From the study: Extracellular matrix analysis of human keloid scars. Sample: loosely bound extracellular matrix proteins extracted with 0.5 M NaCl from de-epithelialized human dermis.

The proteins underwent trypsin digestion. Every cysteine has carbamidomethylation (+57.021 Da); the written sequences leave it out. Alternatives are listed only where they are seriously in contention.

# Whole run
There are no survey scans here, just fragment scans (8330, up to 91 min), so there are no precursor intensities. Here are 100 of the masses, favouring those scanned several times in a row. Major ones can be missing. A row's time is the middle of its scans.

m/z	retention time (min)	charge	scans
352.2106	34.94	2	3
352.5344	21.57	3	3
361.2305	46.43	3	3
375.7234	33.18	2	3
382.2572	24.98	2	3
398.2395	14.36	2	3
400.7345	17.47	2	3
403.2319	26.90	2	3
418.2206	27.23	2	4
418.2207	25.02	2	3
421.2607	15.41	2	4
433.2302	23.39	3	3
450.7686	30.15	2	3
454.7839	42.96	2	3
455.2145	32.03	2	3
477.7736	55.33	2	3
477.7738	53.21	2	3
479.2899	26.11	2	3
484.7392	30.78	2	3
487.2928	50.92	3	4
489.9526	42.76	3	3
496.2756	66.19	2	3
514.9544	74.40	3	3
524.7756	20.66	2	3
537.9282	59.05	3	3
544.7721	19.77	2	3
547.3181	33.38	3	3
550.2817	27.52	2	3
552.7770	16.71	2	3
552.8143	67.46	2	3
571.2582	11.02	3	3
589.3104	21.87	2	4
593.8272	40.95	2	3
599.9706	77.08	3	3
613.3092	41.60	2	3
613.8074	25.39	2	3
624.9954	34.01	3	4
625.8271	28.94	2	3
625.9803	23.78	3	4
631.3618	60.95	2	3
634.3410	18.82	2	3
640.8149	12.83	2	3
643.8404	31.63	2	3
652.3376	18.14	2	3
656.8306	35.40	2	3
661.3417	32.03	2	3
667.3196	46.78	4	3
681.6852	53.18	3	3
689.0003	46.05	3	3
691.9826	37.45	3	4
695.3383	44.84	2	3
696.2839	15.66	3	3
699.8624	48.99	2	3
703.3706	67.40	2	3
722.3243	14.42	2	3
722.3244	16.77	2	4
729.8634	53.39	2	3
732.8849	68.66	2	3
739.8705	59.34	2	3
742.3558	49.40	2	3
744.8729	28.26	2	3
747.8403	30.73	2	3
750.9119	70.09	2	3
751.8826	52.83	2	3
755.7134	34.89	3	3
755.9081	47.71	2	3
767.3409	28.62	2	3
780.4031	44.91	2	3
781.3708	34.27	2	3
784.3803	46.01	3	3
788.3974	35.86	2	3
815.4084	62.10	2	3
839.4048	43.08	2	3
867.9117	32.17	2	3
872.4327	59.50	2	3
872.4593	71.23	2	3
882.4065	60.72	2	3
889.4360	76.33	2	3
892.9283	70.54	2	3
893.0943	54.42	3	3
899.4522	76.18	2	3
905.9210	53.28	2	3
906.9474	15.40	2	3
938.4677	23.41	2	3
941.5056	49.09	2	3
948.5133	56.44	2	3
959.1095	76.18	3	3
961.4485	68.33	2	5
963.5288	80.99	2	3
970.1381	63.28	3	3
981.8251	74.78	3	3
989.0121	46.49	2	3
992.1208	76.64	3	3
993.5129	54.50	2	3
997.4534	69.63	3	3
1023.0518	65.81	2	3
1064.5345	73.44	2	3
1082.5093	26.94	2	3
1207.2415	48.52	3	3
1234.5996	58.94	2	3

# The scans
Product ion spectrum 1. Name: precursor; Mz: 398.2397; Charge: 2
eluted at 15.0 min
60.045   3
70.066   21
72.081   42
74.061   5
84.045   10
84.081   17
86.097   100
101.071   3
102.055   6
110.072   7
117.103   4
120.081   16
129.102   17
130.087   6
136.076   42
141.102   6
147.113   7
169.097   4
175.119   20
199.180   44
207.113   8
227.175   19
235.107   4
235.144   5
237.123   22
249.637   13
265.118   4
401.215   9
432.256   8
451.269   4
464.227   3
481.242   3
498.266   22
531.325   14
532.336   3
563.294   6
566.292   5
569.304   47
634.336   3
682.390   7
Likeliest peptide: IIAPPER (confidence 99%)
Protein: Actin, cytoplasmic 2 (ACTG1, P63261) (or a close relative)
Labelled peaks: 175.12: y1, 401.22: y3, 498.27: y4, 249.64: y4++, 569.30: y5, 682.39: y6, 227.18: b2, 481.24: y4-NH3, 199.18: a2, 141.10: internal-AP-CO, 169.10: internal-AP, 70.07: imm P, 84.05: imm E-H2O, 86.10: imm L/I, 102.06: imm E

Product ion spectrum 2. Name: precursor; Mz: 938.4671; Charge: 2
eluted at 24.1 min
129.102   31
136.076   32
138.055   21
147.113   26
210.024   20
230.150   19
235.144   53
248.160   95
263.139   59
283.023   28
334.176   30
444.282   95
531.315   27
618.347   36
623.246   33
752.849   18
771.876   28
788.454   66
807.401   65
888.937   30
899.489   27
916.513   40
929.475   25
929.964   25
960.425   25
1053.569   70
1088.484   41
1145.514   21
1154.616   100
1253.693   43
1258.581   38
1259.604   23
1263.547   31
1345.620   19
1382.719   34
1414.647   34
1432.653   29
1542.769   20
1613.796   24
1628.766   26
Likeliest peptide: VYACEVTHQGLSSPVTK (confidence 99%)
Protein: Immunoglobulin kappa light chain (P0DOX7) (or a close relative)
Labelled peaks: 147.11: y1, 248.16: y2, 444.28: y4, 531.32: y5, 618.35: y6, 788.45: y8, 916.51: y9, 1053.57: y10, 1154.62: y11, 1253.69: y12, 1382.72: y13, 1542.77: y14, 771.88: y14++, 1613.80: y15, 807.40: y15++, 888.94: y16++, 263.14: b2, 334.18: b3, 623.25: b5, 960.43: b8, 1088.48: b9, 1145.51: b10, 1258.58: b11, 1345.62: b12, 1432.65: b13, 1628.77: b15, 129.10: y1-H2O, 230.15: y2-H2O, 899.49: y9-NH3, 1414.65: b13-H2O, 235.14: a2, 929.96: precursor-NH3++, 136.08: imm Y

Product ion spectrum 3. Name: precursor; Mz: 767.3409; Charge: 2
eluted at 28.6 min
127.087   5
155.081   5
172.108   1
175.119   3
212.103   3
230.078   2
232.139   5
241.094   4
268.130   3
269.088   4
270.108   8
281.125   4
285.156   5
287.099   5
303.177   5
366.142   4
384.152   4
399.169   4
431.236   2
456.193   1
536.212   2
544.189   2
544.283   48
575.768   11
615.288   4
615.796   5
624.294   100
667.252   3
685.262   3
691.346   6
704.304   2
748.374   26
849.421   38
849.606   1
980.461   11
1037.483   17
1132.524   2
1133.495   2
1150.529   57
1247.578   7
Likeliest peptide: GDGGPP[+15.9949]GMTGFP[+15.9949]GAAGR (confidence 90%)
Protein: Collagen alpha-2(I) chain (COL1A2, P08123)
Labelled peaks: 175.12: y1, 232.14: y2, 303.18: y3, 431.24: y5, 544.28: y6, 691.35: y7, 748.37: y8, 849.42: y9, 980.46: y10, 1037.48: y11, 1150.53: y12, 575.77: y12++, 1247.58: y13, 624.29: y13++, 230.08: b3, 287.10: b4, 384.15: b5, 685.26: b8, 1132.52: y12-H2O, 1133.50: y12-NH3, 615.29: y13-H2O++, 269.09: b4-H2O, 366.14: b5-H2O, 536.21: b7-H2O, 667.25: b8-H2O, 127.09: internal-GP-CO, 155.08: internal-GP, 212.10: internal-GGP, 268.13: internal-GPP[+15.9949], 399.17: internal-PP[+15.9949]GM

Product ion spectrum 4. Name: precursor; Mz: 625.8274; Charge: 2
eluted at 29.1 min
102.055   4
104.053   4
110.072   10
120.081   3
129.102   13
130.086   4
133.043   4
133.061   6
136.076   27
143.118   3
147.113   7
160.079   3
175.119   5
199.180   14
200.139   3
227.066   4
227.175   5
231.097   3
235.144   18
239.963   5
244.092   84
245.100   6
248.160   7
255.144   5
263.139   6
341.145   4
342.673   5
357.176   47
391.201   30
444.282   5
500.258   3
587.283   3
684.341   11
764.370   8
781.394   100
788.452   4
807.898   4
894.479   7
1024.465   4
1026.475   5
Likeliest peptide: DQLLPPSPNNR (confidence 99%)
Protein: Collagen alpha-1(VI) chain (COL6A1, P12109)
Labelled peaks: 175.12: y1, 500.26: y4, 587.28: y5, 684.34: y6, 342.67: y6++, 781.39: y7, 391.20: y7++, 894.48: y8, 244.09: b2, 357.18: b3, 764.37: y7-NH3, 227.07: b2-NH3, 199.18: internal-LL-CO, 227.18: internal-LL

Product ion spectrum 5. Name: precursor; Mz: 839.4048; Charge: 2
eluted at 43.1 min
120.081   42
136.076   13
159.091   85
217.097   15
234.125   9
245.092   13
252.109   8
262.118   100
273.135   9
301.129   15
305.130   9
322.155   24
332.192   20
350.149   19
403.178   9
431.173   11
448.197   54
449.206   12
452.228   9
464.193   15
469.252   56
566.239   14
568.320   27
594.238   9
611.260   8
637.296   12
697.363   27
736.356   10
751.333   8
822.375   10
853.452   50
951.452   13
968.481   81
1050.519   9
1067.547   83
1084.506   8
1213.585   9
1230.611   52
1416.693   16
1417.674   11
Likeliest peptide: FNWYVDGVEVHNAK (confidence 99%)
Protein: Immunoglobulin gamma-1 heavy chain (P0DOX5) (or a close relative)
Labelled peaks: 332.19: y3, 469.25: y4, 568.32: y5, 697.36: y6, 853.45: y8, 968.48: y9, 1067.55: y10, 1230.61: y11, 1416.69: y12, 262.12: b2, 448.20: b3, 611.26: b4, 452.23: y4-NH3, 951.45: y9-NH3, 1050.52: y10-NH3, 1213.59: y11-NH3, 245.09: b2-NH3, 431.17: b3-NH3, 594.24: b4-NH3, 234.13: a2, 252.11: internal-HN, 273.14: internal-NW-CO, 301.13: internal-NW, 322.16: internal-WY-CO, 350.15: internal-WY, 464.19: internal-NWY, 120.08: imm F, 136.08: imm Y, 159.09: imm W

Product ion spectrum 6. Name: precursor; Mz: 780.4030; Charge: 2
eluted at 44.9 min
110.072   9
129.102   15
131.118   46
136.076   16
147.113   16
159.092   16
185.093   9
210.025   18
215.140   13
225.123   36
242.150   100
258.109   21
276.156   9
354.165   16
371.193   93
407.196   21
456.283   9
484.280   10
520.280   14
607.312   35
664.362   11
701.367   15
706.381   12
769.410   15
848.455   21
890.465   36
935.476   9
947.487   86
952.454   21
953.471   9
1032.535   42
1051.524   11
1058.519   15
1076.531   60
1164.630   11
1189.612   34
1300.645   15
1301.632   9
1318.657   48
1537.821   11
Likeliest peptide: LQEIEGPSVSIMEK (confidence 99%)
Protein: Collagen alpha-1(XIV) chain (COL14A1, Q05707)
Labelled peaks: 147.11: y1, 276.16: y2, 407.20: y3, 520.28: y4, 607.31: y5, 706.38: y6, 890.47: y8, 947.49: y9, 1076.53: y10, 1189.61: y11, 1318.66: y12, 242.15: b2, 371.19: b3, 484.28: b4, 129.10: y1-H2O, 1058.52: y10-H2O, 1300.65: y12-H2O, 1301.63: y12-NH3, 225.12: b2-NH3, 354.17: b3-NH3, 935.48: b9-H2O, 456.28: a4, 185.09: internal-PS, 258.11: internal-QE

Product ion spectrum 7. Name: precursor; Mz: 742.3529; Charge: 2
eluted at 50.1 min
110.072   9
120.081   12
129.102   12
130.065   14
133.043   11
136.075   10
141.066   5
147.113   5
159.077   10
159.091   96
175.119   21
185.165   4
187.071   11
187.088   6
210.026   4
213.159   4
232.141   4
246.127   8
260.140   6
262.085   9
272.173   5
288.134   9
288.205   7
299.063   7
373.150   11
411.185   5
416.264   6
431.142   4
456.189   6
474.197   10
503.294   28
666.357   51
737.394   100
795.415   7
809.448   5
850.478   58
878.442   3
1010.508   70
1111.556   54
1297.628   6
Likeliest peptide: GEWTCIAYSQLR (confidence 99%)
Protein: Fibronectin (FN1, P02751)
Labelled peaks: 175.12: y1, 288.21: y2, 416.26: y3, 503.29: y4, 666.36: y5, 737.39: y6, 850.48: y7, 1010.51: y8, 1111.56: y9, 1297.63: y10, 187.07: b2, 373.15: b3, 474.20: b4, 456.19: b4-H2O, 159.08: a2, 260.14: internal-WT-CO, 262.09: internal-TC, 288.13: internal-WT, 133.04: imm C(cam), 136.08: imm Y, 159.09: imm W

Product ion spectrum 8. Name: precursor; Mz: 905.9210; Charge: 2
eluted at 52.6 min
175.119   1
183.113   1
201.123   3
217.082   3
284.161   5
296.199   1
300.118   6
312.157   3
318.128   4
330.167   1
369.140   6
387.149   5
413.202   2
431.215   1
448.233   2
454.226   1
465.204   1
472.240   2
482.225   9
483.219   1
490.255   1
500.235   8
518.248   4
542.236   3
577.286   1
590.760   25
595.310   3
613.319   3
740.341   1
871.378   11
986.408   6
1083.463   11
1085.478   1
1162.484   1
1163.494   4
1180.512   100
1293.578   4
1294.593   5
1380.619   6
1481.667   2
Likeliest peptide: ISETSLPPDMYECLR (confidence 99%)
Protein: Lumican (LUM, P51884)
Labelled peaks: 175.12: y1, 448.23: y3, 577.29: y4, 740.34: y5, 871.38: y6, 986.41: y7, 1083.46: y8, 542.24: y8++, 1180.51: y9, 590.76: y9++, 1293.58: y10, 1380.62: y11, 1481.67: y12, 201.12: b2, 330.17: b3, 431.22: b4, 518.25: b5, 1162.48: y9-H2O, 1163.49: y9-NH3, 183.11: b2-H2O, 312.16: b3-H2O, 413.20: b4-H2O, 500.24: b5-H2O, 613.32: b6-H2O, 490.26: a5, 217.08: internal-SE, 300.12: internal-SET-H2O, 318.13: internal-SET

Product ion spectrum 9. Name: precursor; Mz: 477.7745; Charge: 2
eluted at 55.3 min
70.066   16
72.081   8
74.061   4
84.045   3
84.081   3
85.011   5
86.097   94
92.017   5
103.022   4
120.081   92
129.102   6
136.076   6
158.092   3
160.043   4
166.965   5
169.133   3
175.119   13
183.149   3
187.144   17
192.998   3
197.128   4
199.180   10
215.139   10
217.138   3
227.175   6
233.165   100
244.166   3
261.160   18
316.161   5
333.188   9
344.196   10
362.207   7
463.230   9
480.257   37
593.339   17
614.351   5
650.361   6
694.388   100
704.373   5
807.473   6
Likeliest peptide: FITIFGTR (confidence 99%)
Protein: Annexin A5 (ANXA5, P08758)
Labelled peaks: 175.12: y1, 333.19: y3, 480.26: y4, 593.34: y5, 694.39: y6, 807.47: y7, 261.16: b2, 362.21: b3, 158.09: y1-NH3, 316.16: y3-NH3, 463.23: y4-NH3, 344.20: b3-H2O, 233.17: a2, 187.14: internal-IT-CO, 197.13: internal-IT-H2O, 215.14: internal-IT, 74.06: imm T, 86.10: imm L/I, 120.08: imm F

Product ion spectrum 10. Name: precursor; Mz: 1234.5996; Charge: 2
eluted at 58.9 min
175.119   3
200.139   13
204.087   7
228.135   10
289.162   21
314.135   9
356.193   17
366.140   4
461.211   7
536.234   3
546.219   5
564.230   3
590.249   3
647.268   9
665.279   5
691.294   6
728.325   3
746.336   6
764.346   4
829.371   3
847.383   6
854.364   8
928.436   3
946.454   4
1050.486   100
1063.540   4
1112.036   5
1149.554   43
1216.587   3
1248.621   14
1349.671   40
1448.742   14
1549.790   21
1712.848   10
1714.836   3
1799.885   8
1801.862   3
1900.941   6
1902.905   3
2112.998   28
Likeliest peptide: NLQPDTSYTVTVVPVYTEGDGGR (confidence 99%)
Protein: Collagen alpha-1(XII) chain (COL12A1, Q99715)
Labelled peaks: 175.12: y1, 289.16: y3, 461.21: y5, 590.25: y6, 691.29: y7, 854.36: y8, 1050.49: y10, 1149.55: y11, 1248.62: y12, 1349.67: y13, 1448.74: y14, 1549.79: y15, 1712.85: y16, 1799.89: y17, 1900.94: y18, 2113.00: y20, 228.14: b2, 356.19: b3, 1112.04: y21-H2O++, 200.14: a2, 314.14: internal-PDT, 564.23: internal-PDTSY, 665.28: internal-PDTSYT

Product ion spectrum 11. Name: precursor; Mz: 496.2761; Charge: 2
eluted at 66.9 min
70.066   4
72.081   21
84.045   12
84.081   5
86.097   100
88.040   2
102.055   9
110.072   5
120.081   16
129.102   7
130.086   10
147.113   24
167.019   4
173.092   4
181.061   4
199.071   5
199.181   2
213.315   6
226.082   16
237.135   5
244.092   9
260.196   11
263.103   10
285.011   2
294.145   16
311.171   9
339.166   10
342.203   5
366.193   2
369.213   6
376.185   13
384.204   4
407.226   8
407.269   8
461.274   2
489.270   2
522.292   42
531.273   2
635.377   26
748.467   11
Likeliest peptide: ENLLDFIK (confidence 99%)
Protein: Protein disulfide-isomerase (P4HB, P07237)
Labelled peaks: 147.11: y1, 260.20: y2, 407.27: y3, 522.29: y4, 635.38: y5, 748.47: y6, 244.09: b2, 129.10: y1-H2O, 130.09: y1-NH3, 226.08: b2-H2O, 339.17: b3-H2O, 102.06: a1, 263.10: internal-DF, 342.20: internal-LLD, 376.19: internal-LDF, 489.27: internal-LLDF, 84.05: imm E-H2O, 84.08: imm K-NH3, 86.10: imm L/I, 88.04: imm D, 120.08: imm F

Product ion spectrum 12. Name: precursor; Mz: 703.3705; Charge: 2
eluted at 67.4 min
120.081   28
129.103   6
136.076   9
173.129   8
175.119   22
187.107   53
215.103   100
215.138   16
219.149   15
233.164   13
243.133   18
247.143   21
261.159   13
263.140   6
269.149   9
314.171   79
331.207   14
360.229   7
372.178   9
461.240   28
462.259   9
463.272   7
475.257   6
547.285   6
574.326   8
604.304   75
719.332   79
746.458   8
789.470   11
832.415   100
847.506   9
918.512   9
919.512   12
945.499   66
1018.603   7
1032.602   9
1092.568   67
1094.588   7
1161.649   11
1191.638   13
Likeliest peptide: DVVFLLDGSEGVR (confidence 99%)
Protein: Collagen alpha-3(VI) chain (COL6A3, P12111)
Labelled peaks: 175.12: y1, 331.21: y3, 547.29: y5, 604.30: y6, 719.33: y7, 832.42: y8, 945.50: y9, 1092.57: y10, 1191.64: y11, 215.10: b2, 314.17: b3, 461.24: b4, 574.33: b5, 187.11: a2, 219.15: internal-VF-CO, 233.16: internal-FL-CO, 247.14: internal-VF, 261.16: internal-FL, 360.23: internal-VFL, 120.08: imm F

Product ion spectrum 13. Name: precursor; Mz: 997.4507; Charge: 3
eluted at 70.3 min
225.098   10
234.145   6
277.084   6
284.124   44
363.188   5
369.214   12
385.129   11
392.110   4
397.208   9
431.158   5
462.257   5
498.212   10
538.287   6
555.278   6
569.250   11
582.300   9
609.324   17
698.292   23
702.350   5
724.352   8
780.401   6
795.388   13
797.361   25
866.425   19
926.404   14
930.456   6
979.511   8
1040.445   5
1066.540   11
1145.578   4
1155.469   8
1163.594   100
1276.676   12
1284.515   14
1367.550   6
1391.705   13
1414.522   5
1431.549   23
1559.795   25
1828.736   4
Likeliest peptide: SHCIAEVENDEM[+15.9949]PADLPSLAADFVESK (confidence 99%)
Protein: Albumin (ALB, P02768)
Labelled peaks: 234.15: y2, 363.19: y3, 462.26: y4, 609.32: y5, 724.35: y6, 795.39: y7, 866.43: y8, 979.51: y9, 1066.54: y10, 1163.59: y11, 582.30: y11++, 1276.68: y12, 1391.71: y13, 1559.80: y15, 780.40: y15++, 225.10: b2, 385.13: b3, 498.21: b4, 569.25: b5, 698.29: b6, 797.36: b7, 926.40: b8, 1040.45: b9, 1155.47: b10, 1284.52: b11, 1431.55: b12, 1145.58: y11-H2O, 1367.55: b12-CH4SO, 1414.52: b12-NH3, 277.08: internal-EM[+15.9949], 284.12: internal-PAD, 369.21: internal-PSLA, 392.11: internal-DEM[+15.9949], 397.21: internal-PADL, 431.16: internal-M[+15.9949]PAD, 555.28: internal-PSLAAD

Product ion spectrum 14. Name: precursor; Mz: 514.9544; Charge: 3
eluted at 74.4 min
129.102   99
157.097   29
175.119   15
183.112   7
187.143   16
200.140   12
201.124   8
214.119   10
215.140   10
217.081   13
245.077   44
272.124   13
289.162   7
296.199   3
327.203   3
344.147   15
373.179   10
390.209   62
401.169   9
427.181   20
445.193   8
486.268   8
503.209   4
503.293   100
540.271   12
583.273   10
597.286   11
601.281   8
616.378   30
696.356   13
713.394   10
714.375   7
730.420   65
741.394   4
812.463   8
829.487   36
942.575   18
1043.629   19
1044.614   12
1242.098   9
Likeliest peptide: GVDEVTIVNILTNR (confidence 99%)
Protein: Annexin A2 (ANXA2, P07355)
Labelled peaks: 175.12: y1, 289.16: y2, 390.21: y3, 503.29: y4, 616.38: y5, 730.42: y6, 829.49: y7, 942.58: y8, 1043.63: y9, 157.10: b2, 272.12: b3, 401.17: b4, 601.28: b6, 714.38: b7, 373.18: y3-NH3, 486.27: y4-NH3, 713.39: y6-NH3, 812.46: y7-NH3, 583.27: b6-H2O, 696.36: b7-H2O, 129.10: a2, 183.11: internal-VT-H2O, 187.14: internal-TI-CO, 201.12: internal-VT, 214.12: internal-VN, 215.14: internal-TI, 217.08: internal-DE-CO, 245.08: internal-DE, 327.20: internal-IVN, 344.15: internal-VDE, 445.19: internal-DEVT

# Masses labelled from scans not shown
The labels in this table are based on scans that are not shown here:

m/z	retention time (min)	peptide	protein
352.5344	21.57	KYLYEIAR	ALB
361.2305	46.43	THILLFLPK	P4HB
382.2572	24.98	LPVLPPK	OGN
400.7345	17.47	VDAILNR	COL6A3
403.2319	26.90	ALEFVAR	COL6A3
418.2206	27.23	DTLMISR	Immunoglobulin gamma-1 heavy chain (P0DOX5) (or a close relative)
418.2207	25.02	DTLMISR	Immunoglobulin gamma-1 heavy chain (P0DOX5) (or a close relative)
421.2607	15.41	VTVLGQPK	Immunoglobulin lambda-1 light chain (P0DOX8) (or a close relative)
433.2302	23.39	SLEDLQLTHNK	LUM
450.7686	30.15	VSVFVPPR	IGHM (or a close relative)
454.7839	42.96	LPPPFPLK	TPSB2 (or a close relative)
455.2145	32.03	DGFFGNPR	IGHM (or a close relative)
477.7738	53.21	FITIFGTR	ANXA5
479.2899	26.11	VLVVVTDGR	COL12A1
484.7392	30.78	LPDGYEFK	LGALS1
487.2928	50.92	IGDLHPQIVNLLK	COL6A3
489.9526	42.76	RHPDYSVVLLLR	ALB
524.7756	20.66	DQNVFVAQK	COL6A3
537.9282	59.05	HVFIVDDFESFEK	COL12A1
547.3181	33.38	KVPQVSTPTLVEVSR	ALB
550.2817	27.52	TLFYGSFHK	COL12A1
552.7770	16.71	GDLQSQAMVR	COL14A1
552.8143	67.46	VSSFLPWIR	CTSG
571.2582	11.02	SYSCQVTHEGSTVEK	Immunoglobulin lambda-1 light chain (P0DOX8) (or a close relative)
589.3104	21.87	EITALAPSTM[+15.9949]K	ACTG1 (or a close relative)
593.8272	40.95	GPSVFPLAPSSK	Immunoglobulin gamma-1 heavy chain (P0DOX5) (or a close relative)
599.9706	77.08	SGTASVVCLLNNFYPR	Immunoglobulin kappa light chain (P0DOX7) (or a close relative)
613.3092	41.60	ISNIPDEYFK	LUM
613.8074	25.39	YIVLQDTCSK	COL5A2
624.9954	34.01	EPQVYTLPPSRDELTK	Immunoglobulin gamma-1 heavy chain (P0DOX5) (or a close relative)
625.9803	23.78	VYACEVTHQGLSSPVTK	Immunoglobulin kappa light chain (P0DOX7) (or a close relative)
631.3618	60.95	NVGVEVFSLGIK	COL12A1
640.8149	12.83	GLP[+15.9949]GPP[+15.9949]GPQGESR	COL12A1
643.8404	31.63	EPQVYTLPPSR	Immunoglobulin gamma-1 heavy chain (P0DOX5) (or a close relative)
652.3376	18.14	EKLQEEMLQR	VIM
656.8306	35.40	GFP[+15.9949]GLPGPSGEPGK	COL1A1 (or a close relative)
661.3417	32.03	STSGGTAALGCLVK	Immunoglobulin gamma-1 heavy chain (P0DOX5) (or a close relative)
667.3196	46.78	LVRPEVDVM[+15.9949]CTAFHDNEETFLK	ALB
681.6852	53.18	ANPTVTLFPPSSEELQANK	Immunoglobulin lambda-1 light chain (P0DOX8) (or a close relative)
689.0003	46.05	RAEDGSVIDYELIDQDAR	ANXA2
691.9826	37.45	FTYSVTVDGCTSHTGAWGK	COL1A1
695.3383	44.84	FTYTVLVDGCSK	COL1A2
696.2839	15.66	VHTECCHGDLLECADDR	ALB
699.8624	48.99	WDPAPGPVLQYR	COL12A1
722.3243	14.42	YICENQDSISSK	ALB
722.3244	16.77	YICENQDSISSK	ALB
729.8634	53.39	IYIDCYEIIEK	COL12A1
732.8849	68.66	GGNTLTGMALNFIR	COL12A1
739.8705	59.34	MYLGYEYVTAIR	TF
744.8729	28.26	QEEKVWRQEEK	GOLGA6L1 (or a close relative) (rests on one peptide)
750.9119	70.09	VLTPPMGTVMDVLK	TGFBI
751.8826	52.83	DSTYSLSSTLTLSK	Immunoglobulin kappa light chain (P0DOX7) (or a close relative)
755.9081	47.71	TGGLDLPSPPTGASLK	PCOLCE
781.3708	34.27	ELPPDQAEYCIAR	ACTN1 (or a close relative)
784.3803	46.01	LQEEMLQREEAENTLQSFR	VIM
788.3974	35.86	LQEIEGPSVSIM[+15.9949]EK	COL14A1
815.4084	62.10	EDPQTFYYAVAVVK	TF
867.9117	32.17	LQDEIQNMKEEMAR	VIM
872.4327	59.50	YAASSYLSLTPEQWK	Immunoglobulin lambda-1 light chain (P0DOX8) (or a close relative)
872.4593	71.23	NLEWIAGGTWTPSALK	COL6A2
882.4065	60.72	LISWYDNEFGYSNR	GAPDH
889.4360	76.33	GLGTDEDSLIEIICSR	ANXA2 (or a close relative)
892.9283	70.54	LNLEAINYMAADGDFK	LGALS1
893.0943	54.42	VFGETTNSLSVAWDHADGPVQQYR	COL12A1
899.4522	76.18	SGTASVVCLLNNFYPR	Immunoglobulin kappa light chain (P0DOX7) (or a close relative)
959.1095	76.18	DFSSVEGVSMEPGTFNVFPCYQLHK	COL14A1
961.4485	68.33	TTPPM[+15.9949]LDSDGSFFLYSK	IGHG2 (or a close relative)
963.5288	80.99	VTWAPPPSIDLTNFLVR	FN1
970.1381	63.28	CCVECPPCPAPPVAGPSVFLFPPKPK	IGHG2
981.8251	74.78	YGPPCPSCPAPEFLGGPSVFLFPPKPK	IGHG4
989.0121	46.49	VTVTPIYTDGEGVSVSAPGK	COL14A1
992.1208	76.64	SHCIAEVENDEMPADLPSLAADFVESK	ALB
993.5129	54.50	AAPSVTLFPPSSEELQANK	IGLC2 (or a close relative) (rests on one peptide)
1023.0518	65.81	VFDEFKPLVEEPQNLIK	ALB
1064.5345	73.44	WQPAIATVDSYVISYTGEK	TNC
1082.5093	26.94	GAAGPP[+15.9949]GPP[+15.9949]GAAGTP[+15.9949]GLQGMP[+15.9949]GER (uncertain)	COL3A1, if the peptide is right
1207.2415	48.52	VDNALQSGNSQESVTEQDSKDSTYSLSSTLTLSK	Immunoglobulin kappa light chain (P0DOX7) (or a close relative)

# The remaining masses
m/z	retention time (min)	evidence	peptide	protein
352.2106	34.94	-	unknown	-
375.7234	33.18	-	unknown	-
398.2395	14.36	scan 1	IIAPPER	ACTG1 (or a close relative)
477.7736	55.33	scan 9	FITIFGTR	ANXA5
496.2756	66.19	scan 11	ENLLDFIK	P4HB
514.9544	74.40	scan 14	GVDEVTIVNILTNR	ANXA2
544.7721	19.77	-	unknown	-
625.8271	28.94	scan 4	DQLLPPSPNNR	COL6A1
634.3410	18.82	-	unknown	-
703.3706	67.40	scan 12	DVVFLLDGSEGVR	COL6A3
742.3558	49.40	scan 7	GEWTCIAYSQLR	FN1
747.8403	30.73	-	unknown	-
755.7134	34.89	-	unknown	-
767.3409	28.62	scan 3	GDGGPP[+15.9949]GMTGFP[+15.9949]GAAGR	COL1A2
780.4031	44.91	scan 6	LQEIEGPSVSIMEK	COL14A1
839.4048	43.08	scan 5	FNWYVDGVEVHNAK	Immunoglobulin gamma-1 heavy chain (P0DOX5) (or a close relative)
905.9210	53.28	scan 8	ISETSLPPDMYECLR	LUM
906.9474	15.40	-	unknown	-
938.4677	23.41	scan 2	VYACEVTHQGLSSPVTK	Immunoglobulin kappa light chain (P0DOX7) (or a close relative)
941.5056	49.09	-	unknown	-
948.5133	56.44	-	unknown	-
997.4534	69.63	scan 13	SHCIAEVENDEM[+15.9949]PADLPSLAADFVESK	ALB
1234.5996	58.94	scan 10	NLQPDTSYTVTVVPVYTEGDGGR	COL12A1

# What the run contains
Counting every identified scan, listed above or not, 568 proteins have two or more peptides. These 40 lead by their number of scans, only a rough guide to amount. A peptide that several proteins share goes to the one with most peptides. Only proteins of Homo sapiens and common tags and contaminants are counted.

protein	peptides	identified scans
Albumin (ALB, P02768)	57	368
Collagen alpha-1(XII) chain (COL12A1, Q99715)	133	350
Collagen alpha-3(VI) chain (COL6A3, P12111)	105	212
Myosin-9 (MYH9, P35579)	97	154
Collagen alpha-1(XIV) chain (COL14A1, Q05707)	54	137
Immunoglobulin gamma-1 heavy chain (P0DOX5) (or a close relative)	20	136
Fibronectin (FN1, P02751)	59	131
Collagen alpha-1(I) chain (COL1A1, P02452)	37	116
Filamin-A (FLNA, P21333)	69	102
Fibrillin-1 (FBN1, P35555)	56	93
Serotransferrin (TF, P02787)	36	80
Annexin A2 (ANXA2, P07355)	27	80
Complement C3 (C3, P01024)	60	79
Actin, cytoplasmic 2 (ACTG1, P63261) (or a close relative)	21	78
Immunoglobulin kappa light chain (P0DOX7) (or a close relative)	9	73
Alpha-actinin-1 (ACTN1, P12814)	45	71
Collagen alpha-1(III) chain (COL3A1, P02461)	37	70
Basement membrane-specific heparan sulfate proteoglycan core protein (HSPG2, P98160)	48	67
Vimentin (VIM, P08670)	16	66
Immunoglobulin heavy constant gamma 2 (IGHG2, P01859)	12	64
Apolipoprotein B-100 (APOB, P04114)	60	62
Annexin A5 (ANXA5, P08758)	25	62
Annexin A6 (ANXA6, P08133)	33	55
Collagen alpha-2(I) chain (COL1A2, P08123)	33	52
Keratin, type II cytoskeletal 1 (KRT1, P04264)	34	51
Lumican (LUM, P51884)	12	51
Collagen alpha-1(VI) chain (COL6A1, P12109)	20	50
Periostin (POSTN, Q15063)	27	46
Prelamin-A/C (LMNA, P02545)	25	45
Keratin, type I cytoskeletal 9 (KRT9, P35527)	26	41
Tenascin (TNC, P24821)	30	40
Transforming growth factor-beta-induced protein ig-h3 (TGFBI, Q15582)	18	39
Immunoglobulin heavy constant mu (IGHM, P01871)	14	38
Collagen alpha-2(VI) chain (COL6A2, P12110)	20	37
Myosin-10 (MYH10, P35580)	31	36
Complement factor H (CFH, P08603)	27	35
Glyceraldehyde-3-phosphate dehydrogenase (GAPDH, P04406)	17	35
Prolow-density lipoprotein receptor-related protein 1 (LRP1, Q07954)	32	34
Alpha-actinin-4 (ACTN4, O43707)	24	34
Endoplasmic reticulum chaperone BiP (HSPA5, P11021)	21	34